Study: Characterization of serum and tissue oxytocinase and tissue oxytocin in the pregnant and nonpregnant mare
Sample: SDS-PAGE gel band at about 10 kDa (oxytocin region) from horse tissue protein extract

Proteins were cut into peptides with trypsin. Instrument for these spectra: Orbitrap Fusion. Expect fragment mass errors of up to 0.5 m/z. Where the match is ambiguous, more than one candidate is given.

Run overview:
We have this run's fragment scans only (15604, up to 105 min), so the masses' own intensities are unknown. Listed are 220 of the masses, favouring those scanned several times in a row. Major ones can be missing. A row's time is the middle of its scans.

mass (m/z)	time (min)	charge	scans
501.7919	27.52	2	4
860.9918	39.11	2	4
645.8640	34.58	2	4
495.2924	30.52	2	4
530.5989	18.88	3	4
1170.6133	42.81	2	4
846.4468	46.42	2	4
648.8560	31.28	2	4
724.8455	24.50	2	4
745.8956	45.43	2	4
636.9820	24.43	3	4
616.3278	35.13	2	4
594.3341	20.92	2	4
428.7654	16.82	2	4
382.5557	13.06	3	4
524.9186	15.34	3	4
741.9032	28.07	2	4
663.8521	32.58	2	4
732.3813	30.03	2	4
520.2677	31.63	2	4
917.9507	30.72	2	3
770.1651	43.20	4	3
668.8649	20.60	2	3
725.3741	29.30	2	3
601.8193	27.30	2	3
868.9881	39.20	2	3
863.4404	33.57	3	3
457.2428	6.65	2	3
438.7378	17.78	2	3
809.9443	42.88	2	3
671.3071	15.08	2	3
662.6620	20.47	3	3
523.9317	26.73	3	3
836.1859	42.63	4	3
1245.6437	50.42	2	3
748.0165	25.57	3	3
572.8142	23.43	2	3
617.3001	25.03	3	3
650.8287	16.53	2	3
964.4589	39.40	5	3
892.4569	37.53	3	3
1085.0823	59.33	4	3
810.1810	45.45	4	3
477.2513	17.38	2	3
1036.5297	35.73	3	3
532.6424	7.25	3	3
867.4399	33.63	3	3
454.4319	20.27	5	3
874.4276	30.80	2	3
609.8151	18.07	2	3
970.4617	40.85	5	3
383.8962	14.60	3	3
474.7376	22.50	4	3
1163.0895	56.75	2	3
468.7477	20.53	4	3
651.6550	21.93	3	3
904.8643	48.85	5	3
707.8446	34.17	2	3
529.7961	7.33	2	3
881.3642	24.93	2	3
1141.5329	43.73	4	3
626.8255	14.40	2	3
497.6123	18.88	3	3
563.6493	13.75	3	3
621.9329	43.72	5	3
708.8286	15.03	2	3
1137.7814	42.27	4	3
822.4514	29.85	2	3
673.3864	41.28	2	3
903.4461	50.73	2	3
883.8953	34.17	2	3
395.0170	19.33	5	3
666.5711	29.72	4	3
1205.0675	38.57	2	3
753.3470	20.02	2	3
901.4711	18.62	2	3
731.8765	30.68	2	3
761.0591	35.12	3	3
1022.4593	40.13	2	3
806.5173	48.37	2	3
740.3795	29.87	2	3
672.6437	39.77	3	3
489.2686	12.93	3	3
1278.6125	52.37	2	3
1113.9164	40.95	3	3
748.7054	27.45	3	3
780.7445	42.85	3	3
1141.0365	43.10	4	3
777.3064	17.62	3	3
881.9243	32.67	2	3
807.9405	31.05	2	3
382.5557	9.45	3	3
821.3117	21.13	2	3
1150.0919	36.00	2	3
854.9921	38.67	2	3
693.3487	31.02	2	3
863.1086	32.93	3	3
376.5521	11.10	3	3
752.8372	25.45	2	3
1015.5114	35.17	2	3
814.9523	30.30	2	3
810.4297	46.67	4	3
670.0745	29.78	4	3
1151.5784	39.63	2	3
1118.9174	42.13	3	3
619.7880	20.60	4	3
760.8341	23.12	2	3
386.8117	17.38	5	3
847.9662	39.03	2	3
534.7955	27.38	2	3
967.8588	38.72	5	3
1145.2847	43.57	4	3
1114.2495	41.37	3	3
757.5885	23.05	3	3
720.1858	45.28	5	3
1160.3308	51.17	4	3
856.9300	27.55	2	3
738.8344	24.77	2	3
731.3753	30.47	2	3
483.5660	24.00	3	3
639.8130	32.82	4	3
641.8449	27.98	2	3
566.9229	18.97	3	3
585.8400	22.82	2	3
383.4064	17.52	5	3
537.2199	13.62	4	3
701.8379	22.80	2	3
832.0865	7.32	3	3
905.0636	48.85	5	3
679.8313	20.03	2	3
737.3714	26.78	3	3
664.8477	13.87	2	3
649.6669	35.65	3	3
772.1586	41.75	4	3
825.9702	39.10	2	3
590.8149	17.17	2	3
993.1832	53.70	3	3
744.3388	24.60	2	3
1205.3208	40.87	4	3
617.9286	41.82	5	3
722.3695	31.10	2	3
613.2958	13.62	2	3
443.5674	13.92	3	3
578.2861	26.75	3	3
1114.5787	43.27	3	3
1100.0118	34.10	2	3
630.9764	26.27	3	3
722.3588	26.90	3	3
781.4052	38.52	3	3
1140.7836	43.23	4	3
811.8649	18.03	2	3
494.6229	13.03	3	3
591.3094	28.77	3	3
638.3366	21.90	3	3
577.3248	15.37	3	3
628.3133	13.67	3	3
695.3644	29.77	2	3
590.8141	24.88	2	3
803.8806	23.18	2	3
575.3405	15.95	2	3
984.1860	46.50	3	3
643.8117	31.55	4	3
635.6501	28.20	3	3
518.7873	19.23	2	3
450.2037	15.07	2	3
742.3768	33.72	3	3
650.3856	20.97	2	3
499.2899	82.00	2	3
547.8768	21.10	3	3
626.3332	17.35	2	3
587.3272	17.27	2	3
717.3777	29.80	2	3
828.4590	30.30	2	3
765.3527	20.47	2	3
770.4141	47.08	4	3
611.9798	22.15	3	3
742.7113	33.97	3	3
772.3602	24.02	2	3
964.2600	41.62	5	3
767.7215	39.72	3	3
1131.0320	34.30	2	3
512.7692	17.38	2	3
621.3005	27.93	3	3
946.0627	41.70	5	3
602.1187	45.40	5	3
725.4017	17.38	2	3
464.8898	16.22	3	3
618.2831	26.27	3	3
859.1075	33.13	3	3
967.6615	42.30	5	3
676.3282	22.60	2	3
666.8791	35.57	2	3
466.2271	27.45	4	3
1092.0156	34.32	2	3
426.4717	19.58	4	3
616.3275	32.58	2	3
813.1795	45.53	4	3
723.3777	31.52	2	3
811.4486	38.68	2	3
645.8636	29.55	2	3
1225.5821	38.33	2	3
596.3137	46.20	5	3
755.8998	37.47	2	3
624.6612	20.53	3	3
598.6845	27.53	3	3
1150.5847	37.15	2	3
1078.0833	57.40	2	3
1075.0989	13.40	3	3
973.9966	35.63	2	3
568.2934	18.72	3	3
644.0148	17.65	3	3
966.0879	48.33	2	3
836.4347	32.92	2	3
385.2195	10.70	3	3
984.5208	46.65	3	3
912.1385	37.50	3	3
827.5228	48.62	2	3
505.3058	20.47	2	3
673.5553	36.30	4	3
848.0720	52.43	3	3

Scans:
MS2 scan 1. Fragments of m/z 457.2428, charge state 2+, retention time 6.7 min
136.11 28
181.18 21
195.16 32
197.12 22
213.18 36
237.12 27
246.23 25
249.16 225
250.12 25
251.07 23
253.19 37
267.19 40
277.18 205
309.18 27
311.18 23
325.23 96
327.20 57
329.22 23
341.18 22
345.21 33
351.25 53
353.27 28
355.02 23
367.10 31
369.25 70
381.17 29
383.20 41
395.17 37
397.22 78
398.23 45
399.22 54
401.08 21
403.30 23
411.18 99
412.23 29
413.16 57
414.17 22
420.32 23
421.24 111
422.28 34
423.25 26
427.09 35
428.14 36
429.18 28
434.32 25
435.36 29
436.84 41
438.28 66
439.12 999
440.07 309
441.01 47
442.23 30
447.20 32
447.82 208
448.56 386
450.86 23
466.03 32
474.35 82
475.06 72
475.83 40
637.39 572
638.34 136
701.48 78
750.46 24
Peptide call: YLYEVAR, 98%
From: Albumin (ALB, P35747)
Annotated peaks: 637.39 = y5, 448.56 = parent-H2O++, 249.16 = a2, 277.18 = b2, 638.34 = y5 iso1, 474.35 = y4, 327.20 = y3-H2O, 345.21 = y3, 246.23 = y2, 750.46 = y6

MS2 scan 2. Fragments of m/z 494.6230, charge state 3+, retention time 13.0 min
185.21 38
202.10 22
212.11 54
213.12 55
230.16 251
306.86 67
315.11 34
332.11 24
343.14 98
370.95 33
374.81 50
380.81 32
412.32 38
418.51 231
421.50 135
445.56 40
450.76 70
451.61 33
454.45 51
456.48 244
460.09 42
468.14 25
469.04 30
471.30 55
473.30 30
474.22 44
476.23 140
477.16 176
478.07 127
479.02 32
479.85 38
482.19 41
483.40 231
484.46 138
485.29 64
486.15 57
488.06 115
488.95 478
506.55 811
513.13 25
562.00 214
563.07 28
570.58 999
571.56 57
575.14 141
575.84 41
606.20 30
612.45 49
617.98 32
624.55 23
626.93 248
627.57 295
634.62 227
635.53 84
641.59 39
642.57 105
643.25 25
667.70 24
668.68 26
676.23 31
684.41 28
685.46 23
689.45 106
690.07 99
Peptide call: DNIQGITKPAIRR, 99%
From: Histone H4 (A0A9L0RSJ9)
Annotated peaks: 570.58 = y10++, 506.55 = y9++, 488.95 = parent-H2O+++, 230.16 = b2, 626.93 = y11++, 456.48 = y12+++, 418.51 = y11+++, 421.50 = y7++, 343.14 = b3, 471.30 = b4, 612.45 = y5, 202.10 = a2

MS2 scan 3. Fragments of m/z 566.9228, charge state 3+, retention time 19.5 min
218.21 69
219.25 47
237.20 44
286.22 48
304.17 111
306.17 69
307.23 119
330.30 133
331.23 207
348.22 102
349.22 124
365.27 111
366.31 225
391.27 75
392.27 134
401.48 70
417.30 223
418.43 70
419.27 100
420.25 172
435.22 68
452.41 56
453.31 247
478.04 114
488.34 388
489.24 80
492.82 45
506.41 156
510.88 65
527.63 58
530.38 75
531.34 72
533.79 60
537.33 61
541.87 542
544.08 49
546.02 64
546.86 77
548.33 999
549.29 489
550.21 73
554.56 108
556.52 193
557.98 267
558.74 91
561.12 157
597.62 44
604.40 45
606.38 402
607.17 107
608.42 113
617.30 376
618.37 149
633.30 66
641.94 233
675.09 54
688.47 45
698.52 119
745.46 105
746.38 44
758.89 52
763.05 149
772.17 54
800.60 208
Peptide call: RDDTDIYWC[Carbamidomethyl]GIER, 85%
From: CD300 molecule like family member b (CD300LB, F6Q2F4)
Annotated peaks: 606.38 = y9++, 488.34 = b4, 617.30 = y5-NH3, 641.94 = b10++, 417.30 = y3, 561.12 = parent-H2O+++, 618.37 = y5-NH3 iso1, 763.05 = b12++ or y12-H2O++, 698.52 = b11++, 304.17 = y2, 489.24 = b4 iso1, 418.43 = y3 iso1, 286.22 = y2-H2O

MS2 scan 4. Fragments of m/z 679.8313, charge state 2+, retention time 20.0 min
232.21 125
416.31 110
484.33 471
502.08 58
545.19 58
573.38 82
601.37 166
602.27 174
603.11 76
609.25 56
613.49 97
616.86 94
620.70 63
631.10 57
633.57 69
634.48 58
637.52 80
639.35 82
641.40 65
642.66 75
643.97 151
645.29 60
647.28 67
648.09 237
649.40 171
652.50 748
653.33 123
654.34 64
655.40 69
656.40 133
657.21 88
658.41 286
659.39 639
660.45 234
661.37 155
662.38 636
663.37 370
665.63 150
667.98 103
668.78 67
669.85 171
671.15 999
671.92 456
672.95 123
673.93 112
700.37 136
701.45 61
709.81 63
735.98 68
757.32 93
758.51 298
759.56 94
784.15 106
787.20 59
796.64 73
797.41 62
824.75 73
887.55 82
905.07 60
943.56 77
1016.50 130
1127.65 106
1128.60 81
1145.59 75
Peptide call: VNEEEVGGEALGR, 99%
From: Hemoglobin subunit beta (HBB, P02062) (or a close relative)
Annotated peaks: 671.15 = parent-H2O++, 659.39 = y7, 758.51 = y8, 660.45 = y7 iso1, 602.27 = y6, 601.37 = b5, 700.37 = b6, 1016.50 = y10, 232.21 = y2, 416.31 = y4, 1127.65 = b11, 759.56 = y8 iso1, 757.32 = b7, 573.38 = y11++ or a5, 887.55 = y9, 943.56 = b9, 603.11 = y6 iso1, 1145.59 = y11, 641.40 = y7-H2O, 701.45 = b6 iso1

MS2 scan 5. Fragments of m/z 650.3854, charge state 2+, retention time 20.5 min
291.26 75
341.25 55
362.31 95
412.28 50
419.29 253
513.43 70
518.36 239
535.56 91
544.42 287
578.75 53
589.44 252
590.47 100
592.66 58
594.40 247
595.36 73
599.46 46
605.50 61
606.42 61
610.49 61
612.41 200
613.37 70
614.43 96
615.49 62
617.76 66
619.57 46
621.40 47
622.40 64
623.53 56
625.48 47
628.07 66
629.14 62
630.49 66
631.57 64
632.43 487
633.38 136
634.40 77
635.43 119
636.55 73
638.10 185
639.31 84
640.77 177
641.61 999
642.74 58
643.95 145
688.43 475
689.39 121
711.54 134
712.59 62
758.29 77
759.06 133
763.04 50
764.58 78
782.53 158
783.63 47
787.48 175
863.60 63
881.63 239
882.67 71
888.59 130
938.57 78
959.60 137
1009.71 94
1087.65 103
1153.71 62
Peptide call: VLQATVVAVGAGSK, 99%
From: 10 kDa heat shock protein, mitochondrial (HSPE1, A0A9L0SWR6)
Annotated peaks: 641.61 = parent-H2O++, 688.43 = y8, 544.42 = y12++, 419.29 = y5, 589.44 = y7, 594.40 = b6-H2O, 518.36 = y6, 881.63 = b9, 612.41 = b6, 787.48 = y9, 782.53 = b8, 959.60 = y11, 711.54 = b7, 888.59 = y10, 689.39 = y8 iso1, 1087.65 = y12, 590.47 = y7 iso1, 362.31 = y4, 1009.71 = b11, 535.56 = y12-H2O++, 938.57 = b10, 764.58 = b8-H2O, 291.26 = y3, 882.67 = b9 iso1, 513.43 = b5, 613.37 = b6 iso1, 863.60 = b9-H2O, 712.59 = b7 iso1, 1153.71 = b13, 341.25 = b3, 412.28 = b4, 783.63 = b8 iso1

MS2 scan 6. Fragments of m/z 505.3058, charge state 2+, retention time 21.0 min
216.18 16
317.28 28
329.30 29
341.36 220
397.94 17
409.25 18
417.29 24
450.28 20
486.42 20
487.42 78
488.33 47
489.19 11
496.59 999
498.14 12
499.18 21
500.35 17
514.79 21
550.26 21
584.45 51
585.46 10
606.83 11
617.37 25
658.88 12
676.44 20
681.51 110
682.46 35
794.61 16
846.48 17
Peptide call: QSLPPGLAVK, 99%
From: Large ribosomal subunit protein eL38 (RPL38, A0A9L0RY69)
Annotated peaks: 496.59 = parent-H2O++, 341.36 = y7++, 681.51 = y7, 487.42 = y5, 584.45 = y6, 682.46 = y7 iso1, 329.30 = b3, 317.28 = y3, 409.25 = b4-NH3, 216.18 = b2, 585.46 = y6 iso1

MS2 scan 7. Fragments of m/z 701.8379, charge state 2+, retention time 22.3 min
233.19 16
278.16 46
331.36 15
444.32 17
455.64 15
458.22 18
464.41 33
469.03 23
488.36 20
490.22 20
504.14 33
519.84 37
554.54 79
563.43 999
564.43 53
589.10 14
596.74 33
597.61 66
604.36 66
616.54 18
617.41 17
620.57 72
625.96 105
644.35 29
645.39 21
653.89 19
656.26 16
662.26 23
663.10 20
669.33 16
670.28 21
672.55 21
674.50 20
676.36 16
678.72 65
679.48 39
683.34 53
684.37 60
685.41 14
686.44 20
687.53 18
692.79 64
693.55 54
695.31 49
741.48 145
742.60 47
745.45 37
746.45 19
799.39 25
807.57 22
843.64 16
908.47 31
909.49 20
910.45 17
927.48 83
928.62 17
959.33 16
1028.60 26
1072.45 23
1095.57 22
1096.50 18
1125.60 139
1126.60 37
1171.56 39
Peptide call: YNPTWHC[Carbamidomethyl]IVGR, 99%
From: Dynein light chain LC8-type 2 (DYNLL2, A0A3Q2GTG5)
Annotated peaks: 563.43 = y9++, 741.48 = y6, 1125.60 = y9, 927.48 = y7, 604.36 = y5, 742.60 = y6 iso1, 278.16 = b2, 1171.56 = b9, 1126.60 = y9 iso1, 464.41 = y7++, 644.35 = b5-H2O, 1028.60 = y8, 799.39 = b6, 662.26 = b5, 1072.45 = b8, 928.62 = y7 iso1, 444.32 = y4

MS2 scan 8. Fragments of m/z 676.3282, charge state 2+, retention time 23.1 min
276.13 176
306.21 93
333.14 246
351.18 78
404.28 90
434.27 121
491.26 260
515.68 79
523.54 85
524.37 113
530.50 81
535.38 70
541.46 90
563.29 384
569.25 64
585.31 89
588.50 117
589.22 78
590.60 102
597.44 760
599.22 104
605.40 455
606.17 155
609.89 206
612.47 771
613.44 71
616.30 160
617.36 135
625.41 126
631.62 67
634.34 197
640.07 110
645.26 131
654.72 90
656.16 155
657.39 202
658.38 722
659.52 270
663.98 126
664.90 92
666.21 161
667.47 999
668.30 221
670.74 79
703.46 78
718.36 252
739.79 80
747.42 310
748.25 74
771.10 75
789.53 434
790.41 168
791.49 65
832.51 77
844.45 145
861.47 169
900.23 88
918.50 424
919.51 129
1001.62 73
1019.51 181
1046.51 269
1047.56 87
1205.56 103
Peptide call: SAFQEALNSAGEK, 99%
From: Thioredoxin (TXN, O97508)
Annotated peaks: 667.47 = parent-H2O++, 597.44 = y11++, 605.40 = y6, 789.53 = y8, 918.50 = y9, 563.29 = b5, 747.42 = b7, 1046.51 = y10, 491.26 = y5, 718.36 = y7, 333.14 = y3, 634.34 = b6, 1019.51 = b10, 276.13 = y2, 861.47 = b8, 790.41 = y8 iso1, 616.30 = b6-H2O, 844.45 = b8-NH3, 919.51 = y9 iso1, 434.27 = b4, 1205.56 = b12, 306.21 = b3, 404.28 = y4, 1047.56 = y10 iso1, 748.25 = b7 iso1, 1001.62 = b10-H2O, 535.38 = a5

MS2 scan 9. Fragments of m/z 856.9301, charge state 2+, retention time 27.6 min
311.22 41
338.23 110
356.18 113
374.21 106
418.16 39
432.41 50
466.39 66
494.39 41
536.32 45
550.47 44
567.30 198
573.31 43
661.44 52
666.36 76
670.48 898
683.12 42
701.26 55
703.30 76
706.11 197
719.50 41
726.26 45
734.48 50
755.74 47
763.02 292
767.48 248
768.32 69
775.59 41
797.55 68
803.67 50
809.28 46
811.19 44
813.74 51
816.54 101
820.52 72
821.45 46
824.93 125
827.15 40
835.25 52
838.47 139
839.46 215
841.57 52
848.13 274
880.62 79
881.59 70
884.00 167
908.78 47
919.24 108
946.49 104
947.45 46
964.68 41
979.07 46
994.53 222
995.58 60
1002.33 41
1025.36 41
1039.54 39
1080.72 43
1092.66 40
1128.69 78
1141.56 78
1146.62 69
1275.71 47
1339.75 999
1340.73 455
Peptide call: STGGAPTFNITVTM[Oxidation]TAK, 99%
From: Profilin (PFN1, F6UJ33)
Annotated peaks: 1339.75 = y12, 670.48 = y12++, 1340.73 = y12 iso1, 763.02 = y15++, 848.13 = parent-H2O++, 767.48 = y7, 994.53 = y9, 567.30 = y5, 706.11 = y13++, 356.18 = b5-H2O, 374.21 = b5, 946.49 = b10, 880.62 = y8, 1128.69 = b12-H2O, 1141.56 = y10, 666.36 = y6, 1146.62 = b12, 768.32 = y7 iso1, 466.39 = y4, 995.58 = y9 iso1, 701.26 = b8-H2O, 734.48 = y14++, 947.45 = b10 iso1, 719.50 = b8

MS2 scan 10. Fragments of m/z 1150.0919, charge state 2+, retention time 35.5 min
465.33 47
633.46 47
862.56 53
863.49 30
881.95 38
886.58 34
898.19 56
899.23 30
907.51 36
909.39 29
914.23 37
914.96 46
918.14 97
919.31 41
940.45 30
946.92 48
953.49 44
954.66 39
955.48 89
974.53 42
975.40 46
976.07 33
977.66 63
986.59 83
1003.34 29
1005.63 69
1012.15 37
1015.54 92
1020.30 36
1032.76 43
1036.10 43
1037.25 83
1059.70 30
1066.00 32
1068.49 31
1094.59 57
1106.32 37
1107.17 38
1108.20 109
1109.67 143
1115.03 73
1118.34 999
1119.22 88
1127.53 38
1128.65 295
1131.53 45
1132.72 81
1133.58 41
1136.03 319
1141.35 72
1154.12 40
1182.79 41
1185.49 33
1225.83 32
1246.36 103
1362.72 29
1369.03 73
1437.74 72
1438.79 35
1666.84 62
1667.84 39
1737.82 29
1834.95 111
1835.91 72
Peptide call: IITHPNFNGNTLDNDIM[Oxidation]LIK, 99%
From: Trypsin (P00761, Sus scrofa), a common contaminant
Annotated peaks: 1834.95 = y16, 918.14 = y16++, 986.59 = y17++, 1037.25 = y18++, 1835.91 = y16 iso1, 1437.74 = b13, 1666.84 = b15, 862.56 = y7, 633.46 = y5, 465.33 = b4, 1667.84 = b15 iso1, 1438.79 = b13 iso1, 863.49 = y7 iso1, 1362.72 = y12, 1737.82 = y15

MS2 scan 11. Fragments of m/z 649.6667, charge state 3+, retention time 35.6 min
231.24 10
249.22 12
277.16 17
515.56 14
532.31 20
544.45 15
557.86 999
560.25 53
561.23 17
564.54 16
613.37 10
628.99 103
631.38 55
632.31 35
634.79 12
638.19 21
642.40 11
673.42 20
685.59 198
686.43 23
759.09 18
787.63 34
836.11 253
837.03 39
Peptide call: EFPGFLENQKDPLAVDK, 90%
From: Protein S100-A10 (A0A9L0TBL5)
Annotated peaks: 557.86 = y15+++, 836.11 = y15++, 685.59 = y12++, 628.99 = y11++, 560.25 = b5-H2O, 787.63 = y14++, 673.42 = b6-H2O, 561.23 = b5-H2O iso1

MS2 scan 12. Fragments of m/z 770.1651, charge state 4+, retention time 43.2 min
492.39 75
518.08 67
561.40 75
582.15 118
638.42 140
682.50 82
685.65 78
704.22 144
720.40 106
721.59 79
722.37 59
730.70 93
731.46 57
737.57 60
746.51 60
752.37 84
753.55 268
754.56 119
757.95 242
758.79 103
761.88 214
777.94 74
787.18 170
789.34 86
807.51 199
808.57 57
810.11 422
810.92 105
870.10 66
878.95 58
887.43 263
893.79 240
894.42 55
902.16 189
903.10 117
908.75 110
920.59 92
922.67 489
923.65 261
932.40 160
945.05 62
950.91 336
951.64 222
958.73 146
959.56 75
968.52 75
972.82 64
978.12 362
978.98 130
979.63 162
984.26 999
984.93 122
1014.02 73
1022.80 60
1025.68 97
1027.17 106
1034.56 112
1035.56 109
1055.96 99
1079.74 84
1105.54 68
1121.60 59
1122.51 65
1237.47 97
Peptide call: KVGDALTLAVGHLDDLPGALSNLSDLHAHK, 99%
From: Hemoglobin subunit alpha (HBA, P01958) (or a close relative)
Annotated peaks: 984.26 = y29+++, 922.67 = b19++, 810.11 = b16++, 978.12 = b29+++, 950.91 = y28+++, 753.55 = b15++, 757.95 = b23+++, 893.79 = y26+++ or y17-NH3++, 951.64 = b10-NH3, 807.51 = y7, 902.16 = y17++, 787.18 = y15++, 958.73 = y18++, 704.22 = y20+++, 638.42 = b13++, 582.15 = b12++, 1034.56 = y9, 908.75 = b27+++, 720.40 = y6, 1027.17 = y19++, 1055.96 = y20++, 1025.68 = b11, 1237.47 = b25++, 920.59 = y8, 789.34 = y7-H2O, 1079.74 = b22++, 492.39 = y4, 561.40 = y10++, 968.52 = b10, 777.94 = y15-H2O++, 1022.80 = b21++, 1121.60 = y10, 808.57 = y7 iso1

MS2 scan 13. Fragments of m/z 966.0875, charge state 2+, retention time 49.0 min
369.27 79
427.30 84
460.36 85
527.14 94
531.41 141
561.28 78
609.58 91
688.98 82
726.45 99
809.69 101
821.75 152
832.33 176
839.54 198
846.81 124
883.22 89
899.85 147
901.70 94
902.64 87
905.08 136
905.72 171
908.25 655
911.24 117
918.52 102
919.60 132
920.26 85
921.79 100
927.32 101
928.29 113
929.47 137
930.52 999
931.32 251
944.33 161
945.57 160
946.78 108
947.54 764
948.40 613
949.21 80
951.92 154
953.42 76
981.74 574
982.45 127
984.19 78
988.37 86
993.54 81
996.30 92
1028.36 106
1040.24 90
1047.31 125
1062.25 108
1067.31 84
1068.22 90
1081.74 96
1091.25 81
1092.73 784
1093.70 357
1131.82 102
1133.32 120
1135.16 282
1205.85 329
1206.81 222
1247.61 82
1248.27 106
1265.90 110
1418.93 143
Peptide call: VTIAQGGVLPNIQAVLLPK, 60%
From: H2A clustered histone 19 (A0A9L0RJJ9), if the peptide is right
Annotated peaks: 1092.73 = y10, 1093.70 = y10 iso1, 1205.85 = y11, 1206.81 = y11 iso1, 839.54 = b9, 1418.93 = y14, 919.60 = b10-NH3, 918.52 = b10-H2O, 809.69 = y16++, 726.45 = b8

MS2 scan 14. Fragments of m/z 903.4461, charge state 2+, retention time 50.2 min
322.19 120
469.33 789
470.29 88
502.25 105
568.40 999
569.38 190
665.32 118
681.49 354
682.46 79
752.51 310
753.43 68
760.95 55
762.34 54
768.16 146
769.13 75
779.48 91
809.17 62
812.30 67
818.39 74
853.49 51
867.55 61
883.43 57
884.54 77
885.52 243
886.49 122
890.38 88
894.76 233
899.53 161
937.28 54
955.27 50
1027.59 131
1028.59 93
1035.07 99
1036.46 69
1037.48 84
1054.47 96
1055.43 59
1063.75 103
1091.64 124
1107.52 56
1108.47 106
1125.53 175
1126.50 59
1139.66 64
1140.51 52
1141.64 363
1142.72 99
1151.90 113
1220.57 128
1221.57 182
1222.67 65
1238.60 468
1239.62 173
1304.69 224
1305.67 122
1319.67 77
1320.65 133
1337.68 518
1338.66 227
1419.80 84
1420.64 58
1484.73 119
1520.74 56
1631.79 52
Peptide call: VADTDYNQFAIVFFR, 99%
From: Lipocalin 2 (LCN2, A0A9L0SLH9)
Annotated peaks: 568.40 = y4, 469.33 = y3, 1337.68 = b12, 1238.60 = b11, 1141.64 = y9, 681.49 = y5, 752.51 = y6, 894.76 = parent-H2O++, 1338.66 = b12 iso1, 1304.69 = y10, 569.38 = y4 iso1, 1221.57 = b11-NH3, 1125.53 = b10, 1239.62 = b11 iso1, 899.53 = y7, 1320.65 = b12-NH3, 1027.59 = y8, 1220.57 = b11-H2O, 1305.67 = y10 iso1, 322.19 = y2, 1484.73 = b13, 665.32 = b6, 1108.47 = b10-NH3, 502.25 = b5, 1142.72 = y9 iso1, 1054.47 = b9, 1028.59 = y8 iso1, 779.48 = b7, 470.29 = y3 iso1, 890.38 = b8-NH3, 1419.80 = y11, 1037.48 = b9-NH3, 682.46 = y5 iso1, 1319.67 = b12-H2O, 818.39 = y13++, 1036.46 = b9-H2O, 753.43 = y6 iso1, 1222.67 = b11-NH3 iso1, 1126.50 = b10 iso1, 1055.43 = b9 iso1, 1420.64 = y11 iso1, 1107.52 = b10-H2O, 1520.74 = y12, 760.95 = y12++, 762.34 = b7-NH3, 1631.79 = b14

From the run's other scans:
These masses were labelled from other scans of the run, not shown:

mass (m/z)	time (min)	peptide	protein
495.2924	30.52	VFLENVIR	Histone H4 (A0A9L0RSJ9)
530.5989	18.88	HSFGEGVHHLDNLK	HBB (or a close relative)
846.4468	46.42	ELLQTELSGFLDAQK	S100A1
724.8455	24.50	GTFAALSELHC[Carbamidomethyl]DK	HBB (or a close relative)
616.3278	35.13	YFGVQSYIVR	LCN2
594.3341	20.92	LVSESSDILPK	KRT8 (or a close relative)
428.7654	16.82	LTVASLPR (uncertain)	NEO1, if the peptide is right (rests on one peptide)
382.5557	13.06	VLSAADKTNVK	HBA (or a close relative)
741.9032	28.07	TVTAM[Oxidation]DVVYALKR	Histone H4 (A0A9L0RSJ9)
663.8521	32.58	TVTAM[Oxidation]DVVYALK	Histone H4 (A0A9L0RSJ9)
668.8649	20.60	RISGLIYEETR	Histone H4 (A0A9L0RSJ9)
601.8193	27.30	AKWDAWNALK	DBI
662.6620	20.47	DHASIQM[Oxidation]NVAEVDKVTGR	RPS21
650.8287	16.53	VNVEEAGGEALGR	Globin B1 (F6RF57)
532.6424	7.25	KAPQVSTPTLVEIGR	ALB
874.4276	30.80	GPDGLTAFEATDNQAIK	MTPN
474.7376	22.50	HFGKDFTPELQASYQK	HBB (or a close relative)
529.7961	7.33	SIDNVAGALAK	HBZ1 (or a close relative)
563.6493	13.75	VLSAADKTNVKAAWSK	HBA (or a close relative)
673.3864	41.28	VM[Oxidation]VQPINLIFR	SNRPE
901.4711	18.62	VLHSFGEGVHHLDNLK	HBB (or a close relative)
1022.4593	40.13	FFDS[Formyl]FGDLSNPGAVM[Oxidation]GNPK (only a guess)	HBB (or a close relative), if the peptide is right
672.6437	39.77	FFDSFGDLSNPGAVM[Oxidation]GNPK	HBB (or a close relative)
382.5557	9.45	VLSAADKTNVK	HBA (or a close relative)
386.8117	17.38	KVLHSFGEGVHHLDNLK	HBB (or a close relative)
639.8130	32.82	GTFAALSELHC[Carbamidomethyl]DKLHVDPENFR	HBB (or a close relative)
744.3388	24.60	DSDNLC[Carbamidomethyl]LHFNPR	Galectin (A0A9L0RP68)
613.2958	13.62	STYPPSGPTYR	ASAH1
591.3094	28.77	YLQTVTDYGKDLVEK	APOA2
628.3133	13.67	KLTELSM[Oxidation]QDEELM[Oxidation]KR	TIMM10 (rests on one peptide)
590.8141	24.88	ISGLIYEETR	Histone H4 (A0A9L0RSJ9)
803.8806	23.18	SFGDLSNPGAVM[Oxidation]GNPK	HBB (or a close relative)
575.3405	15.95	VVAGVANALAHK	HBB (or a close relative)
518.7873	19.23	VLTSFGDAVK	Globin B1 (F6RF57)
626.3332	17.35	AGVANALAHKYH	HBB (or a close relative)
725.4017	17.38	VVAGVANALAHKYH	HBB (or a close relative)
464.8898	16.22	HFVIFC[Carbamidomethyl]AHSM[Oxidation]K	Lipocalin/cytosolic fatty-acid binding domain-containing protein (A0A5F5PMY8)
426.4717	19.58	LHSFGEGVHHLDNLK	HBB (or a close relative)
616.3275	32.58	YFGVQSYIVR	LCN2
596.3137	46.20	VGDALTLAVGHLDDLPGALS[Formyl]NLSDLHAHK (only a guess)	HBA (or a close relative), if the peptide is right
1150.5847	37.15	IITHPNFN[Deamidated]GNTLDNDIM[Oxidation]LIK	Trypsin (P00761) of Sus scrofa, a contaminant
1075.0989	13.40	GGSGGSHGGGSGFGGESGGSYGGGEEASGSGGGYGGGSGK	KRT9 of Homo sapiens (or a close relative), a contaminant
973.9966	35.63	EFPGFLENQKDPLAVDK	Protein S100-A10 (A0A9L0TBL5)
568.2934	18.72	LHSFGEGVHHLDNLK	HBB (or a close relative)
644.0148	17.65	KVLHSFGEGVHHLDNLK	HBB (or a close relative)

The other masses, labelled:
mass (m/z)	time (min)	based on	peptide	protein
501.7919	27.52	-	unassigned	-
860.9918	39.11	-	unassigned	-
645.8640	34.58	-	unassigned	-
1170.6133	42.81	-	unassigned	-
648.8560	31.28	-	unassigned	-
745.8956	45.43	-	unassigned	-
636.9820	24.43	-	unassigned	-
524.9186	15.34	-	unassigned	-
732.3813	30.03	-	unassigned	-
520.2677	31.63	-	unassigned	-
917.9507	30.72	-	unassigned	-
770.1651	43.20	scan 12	KVGDALTLAVGHLDDLPGALSNLSDLHAHK	HBA (or a close relative)
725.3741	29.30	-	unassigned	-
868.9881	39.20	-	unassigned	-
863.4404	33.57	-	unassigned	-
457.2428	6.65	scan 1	YLYEVAR	ALB
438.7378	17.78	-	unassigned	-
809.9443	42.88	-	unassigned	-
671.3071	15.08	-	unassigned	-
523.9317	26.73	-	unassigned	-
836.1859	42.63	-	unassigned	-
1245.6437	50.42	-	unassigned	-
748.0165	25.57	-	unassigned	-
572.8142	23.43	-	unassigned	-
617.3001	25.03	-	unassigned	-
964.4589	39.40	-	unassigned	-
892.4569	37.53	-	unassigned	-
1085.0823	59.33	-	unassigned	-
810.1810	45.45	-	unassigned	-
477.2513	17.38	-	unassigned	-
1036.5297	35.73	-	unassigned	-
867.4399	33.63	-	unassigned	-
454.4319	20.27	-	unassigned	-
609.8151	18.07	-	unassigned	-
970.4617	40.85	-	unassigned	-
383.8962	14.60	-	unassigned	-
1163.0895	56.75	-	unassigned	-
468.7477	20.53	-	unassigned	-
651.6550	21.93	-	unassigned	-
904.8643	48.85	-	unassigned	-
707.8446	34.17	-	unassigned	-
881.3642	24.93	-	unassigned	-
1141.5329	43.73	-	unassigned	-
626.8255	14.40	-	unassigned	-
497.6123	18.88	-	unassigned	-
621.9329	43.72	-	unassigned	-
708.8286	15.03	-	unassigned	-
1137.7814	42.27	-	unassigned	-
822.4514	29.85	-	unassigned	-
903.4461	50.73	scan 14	VADTDYNQFAIVFFR	LCN2
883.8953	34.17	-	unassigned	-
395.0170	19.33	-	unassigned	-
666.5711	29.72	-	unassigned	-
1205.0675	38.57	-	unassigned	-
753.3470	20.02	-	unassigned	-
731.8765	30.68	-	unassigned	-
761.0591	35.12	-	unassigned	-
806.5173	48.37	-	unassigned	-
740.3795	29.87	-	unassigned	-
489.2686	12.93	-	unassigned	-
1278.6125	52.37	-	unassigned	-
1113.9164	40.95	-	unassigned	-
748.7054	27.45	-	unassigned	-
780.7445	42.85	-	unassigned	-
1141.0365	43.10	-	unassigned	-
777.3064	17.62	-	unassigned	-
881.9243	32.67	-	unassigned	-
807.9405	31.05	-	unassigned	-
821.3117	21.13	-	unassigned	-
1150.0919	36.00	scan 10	IITHPNFNGNTLDNDIM[Oxidation]LIK	Trypsin (P00761) of Sus scrofa, a contaminant
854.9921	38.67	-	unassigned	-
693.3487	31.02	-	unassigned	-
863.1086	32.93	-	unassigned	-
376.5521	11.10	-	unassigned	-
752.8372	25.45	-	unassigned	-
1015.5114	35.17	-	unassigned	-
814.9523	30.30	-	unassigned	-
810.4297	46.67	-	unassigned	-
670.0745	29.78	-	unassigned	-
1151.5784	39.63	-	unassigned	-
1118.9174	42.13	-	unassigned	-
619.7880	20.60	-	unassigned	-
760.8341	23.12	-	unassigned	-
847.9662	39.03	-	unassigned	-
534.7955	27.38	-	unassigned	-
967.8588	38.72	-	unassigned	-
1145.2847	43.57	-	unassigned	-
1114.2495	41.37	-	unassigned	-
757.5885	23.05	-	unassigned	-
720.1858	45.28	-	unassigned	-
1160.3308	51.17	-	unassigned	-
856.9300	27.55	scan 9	STGGAPTFNITVTM[Oxidation]TAK	PFN1
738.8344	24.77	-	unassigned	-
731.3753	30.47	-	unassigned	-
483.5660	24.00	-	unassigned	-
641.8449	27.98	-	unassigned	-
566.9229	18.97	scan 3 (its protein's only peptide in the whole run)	RDDTDIYWC[Carbamidomethyl]GIER	CD300LB (rests on one peptide)
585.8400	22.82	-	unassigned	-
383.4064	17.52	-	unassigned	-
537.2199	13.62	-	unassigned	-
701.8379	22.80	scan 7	YNPTWHC[Carbamidomethyl]IVGR	DYNLL2
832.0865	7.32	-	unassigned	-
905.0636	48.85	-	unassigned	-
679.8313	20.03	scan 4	VNEEEVGGEALGR	HBB (or a close relative)
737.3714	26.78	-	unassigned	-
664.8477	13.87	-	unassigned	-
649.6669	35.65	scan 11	EFPGFLENQKDPLAVDK	Protein S100-A10 (A0A9L0TBL5)
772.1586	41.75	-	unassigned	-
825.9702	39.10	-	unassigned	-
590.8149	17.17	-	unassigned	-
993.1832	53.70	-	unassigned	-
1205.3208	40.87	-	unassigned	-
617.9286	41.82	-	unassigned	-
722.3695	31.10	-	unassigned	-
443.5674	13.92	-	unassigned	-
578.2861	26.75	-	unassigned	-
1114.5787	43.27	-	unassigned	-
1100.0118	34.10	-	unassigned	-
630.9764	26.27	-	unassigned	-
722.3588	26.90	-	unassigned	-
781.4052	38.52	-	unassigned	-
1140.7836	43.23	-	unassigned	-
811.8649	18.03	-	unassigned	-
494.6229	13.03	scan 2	DNIQGITKPAIRR	Histone H4 (A0A9L0RSJ9)
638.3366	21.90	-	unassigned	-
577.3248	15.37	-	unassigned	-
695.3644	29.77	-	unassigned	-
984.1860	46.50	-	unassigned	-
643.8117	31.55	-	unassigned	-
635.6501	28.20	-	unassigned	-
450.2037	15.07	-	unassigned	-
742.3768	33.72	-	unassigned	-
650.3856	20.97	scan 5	VLQATVVAVGAGSK	HSPE1
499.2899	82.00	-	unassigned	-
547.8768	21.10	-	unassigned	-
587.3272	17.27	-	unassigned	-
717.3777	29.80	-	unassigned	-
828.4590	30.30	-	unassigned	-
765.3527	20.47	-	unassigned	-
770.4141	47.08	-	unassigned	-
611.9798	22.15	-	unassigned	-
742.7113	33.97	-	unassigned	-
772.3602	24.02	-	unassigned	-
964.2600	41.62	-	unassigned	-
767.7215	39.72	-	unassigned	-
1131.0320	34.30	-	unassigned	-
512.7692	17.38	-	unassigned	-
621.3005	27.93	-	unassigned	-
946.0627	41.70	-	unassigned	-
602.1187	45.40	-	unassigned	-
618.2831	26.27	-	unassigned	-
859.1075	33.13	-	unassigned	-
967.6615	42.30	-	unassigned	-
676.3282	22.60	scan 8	SAFQEALNSAGEK	TXN
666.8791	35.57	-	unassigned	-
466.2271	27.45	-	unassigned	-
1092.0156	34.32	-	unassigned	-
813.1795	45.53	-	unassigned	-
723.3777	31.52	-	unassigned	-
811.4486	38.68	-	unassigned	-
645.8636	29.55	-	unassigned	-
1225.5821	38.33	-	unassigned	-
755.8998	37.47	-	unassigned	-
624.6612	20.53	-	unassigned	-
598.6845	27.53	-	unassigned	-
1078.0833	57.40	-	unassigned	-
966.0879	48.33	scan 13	VTIAQGGVLPNIQAVLLPK (uncertain)	H2A clustered histone 19 (A0A9L0RJJ9), if the peptide is right
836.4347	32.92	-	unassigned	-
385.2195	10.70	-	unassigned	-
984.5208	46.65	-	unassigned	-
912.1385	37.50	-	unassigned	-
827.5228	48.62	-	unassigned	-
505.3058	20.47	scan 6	QSLPPGLAVK	RPL38
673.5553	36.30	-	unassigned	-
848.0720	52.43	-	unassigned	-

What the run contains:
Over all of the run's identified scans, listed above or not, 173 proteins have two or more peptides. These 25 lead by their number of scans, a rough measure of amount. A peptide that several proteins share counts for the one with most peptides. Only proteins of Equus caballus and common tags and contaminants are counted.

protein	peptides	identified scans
Hemoglobin subunit beta (HBB, P02062)	32	412
Hemoglobin subunit alpha (HBA, P01958)	26	275
Trypsin (P00761, Sus scrofa), a common contaminant	8	169
Albumin (ALB, P35747)	22	67
Histone H4 (A0A9L0RSJ9)	13	44
Keratin, type II cytoskeletal 1 (KRT1, P04264, Homo sapiens), a common contaminant	25	36
Galectin (A0A9L0RP68)	12	35
Keratin, type I cytoskeletal 9 (KRT9, P35527, Homo sapiens), a common contaminant	15	29
Lipocalin 2 (LCN2, A0A9L0SLH9)	7	25
Keratin, type I cytoskeletal 10 (KRT10, P13645, Homo sapiens), a common contaminant	17	23
Acyl-CoA-binding protein (DBI, A0A5F5PJZ0)	7	21
Keratin, type II cytoskeletal 2 epidermal (KRT2, P35908, Homo sapiens), a common contaminant	16	20
Apolipoprotein A-II (APOA2, P83704)	10	20
Dynein light chain LC8-type 2 (DYNLL2, A0A3Q2GTG5)	8	20
H2A clustered histone 19 (A0A9L0RJJ9)	8	18
peptidylprolyl isomerase (F6RAT7)	8	18
Pterin-4-alpha-carbinolamine dehydratase (PCBD1, A0A9L0SNJ1)	8	17
Globin B1 (LOC100068926, F6RF57)	5	17
Transthyretin (TTR, F6UL68)	10	16
Polyubiquitin-B (UBB, Q8MKD1)	6	15
Sterol carrier protein 2 (SCP2, A0A9L0RZ58)	10	14
Lipocalin/cytosolic fatty-acid binding domain-containing protein (A0A5F5PMY8)	8	14
Thioredoxin (TXN, O97508)	6	14
Hemoglobin subunit zeta (HBZ1, P13787)	3	13
Actin, cytoplasmic 1 (ACTB, P60708)	7	12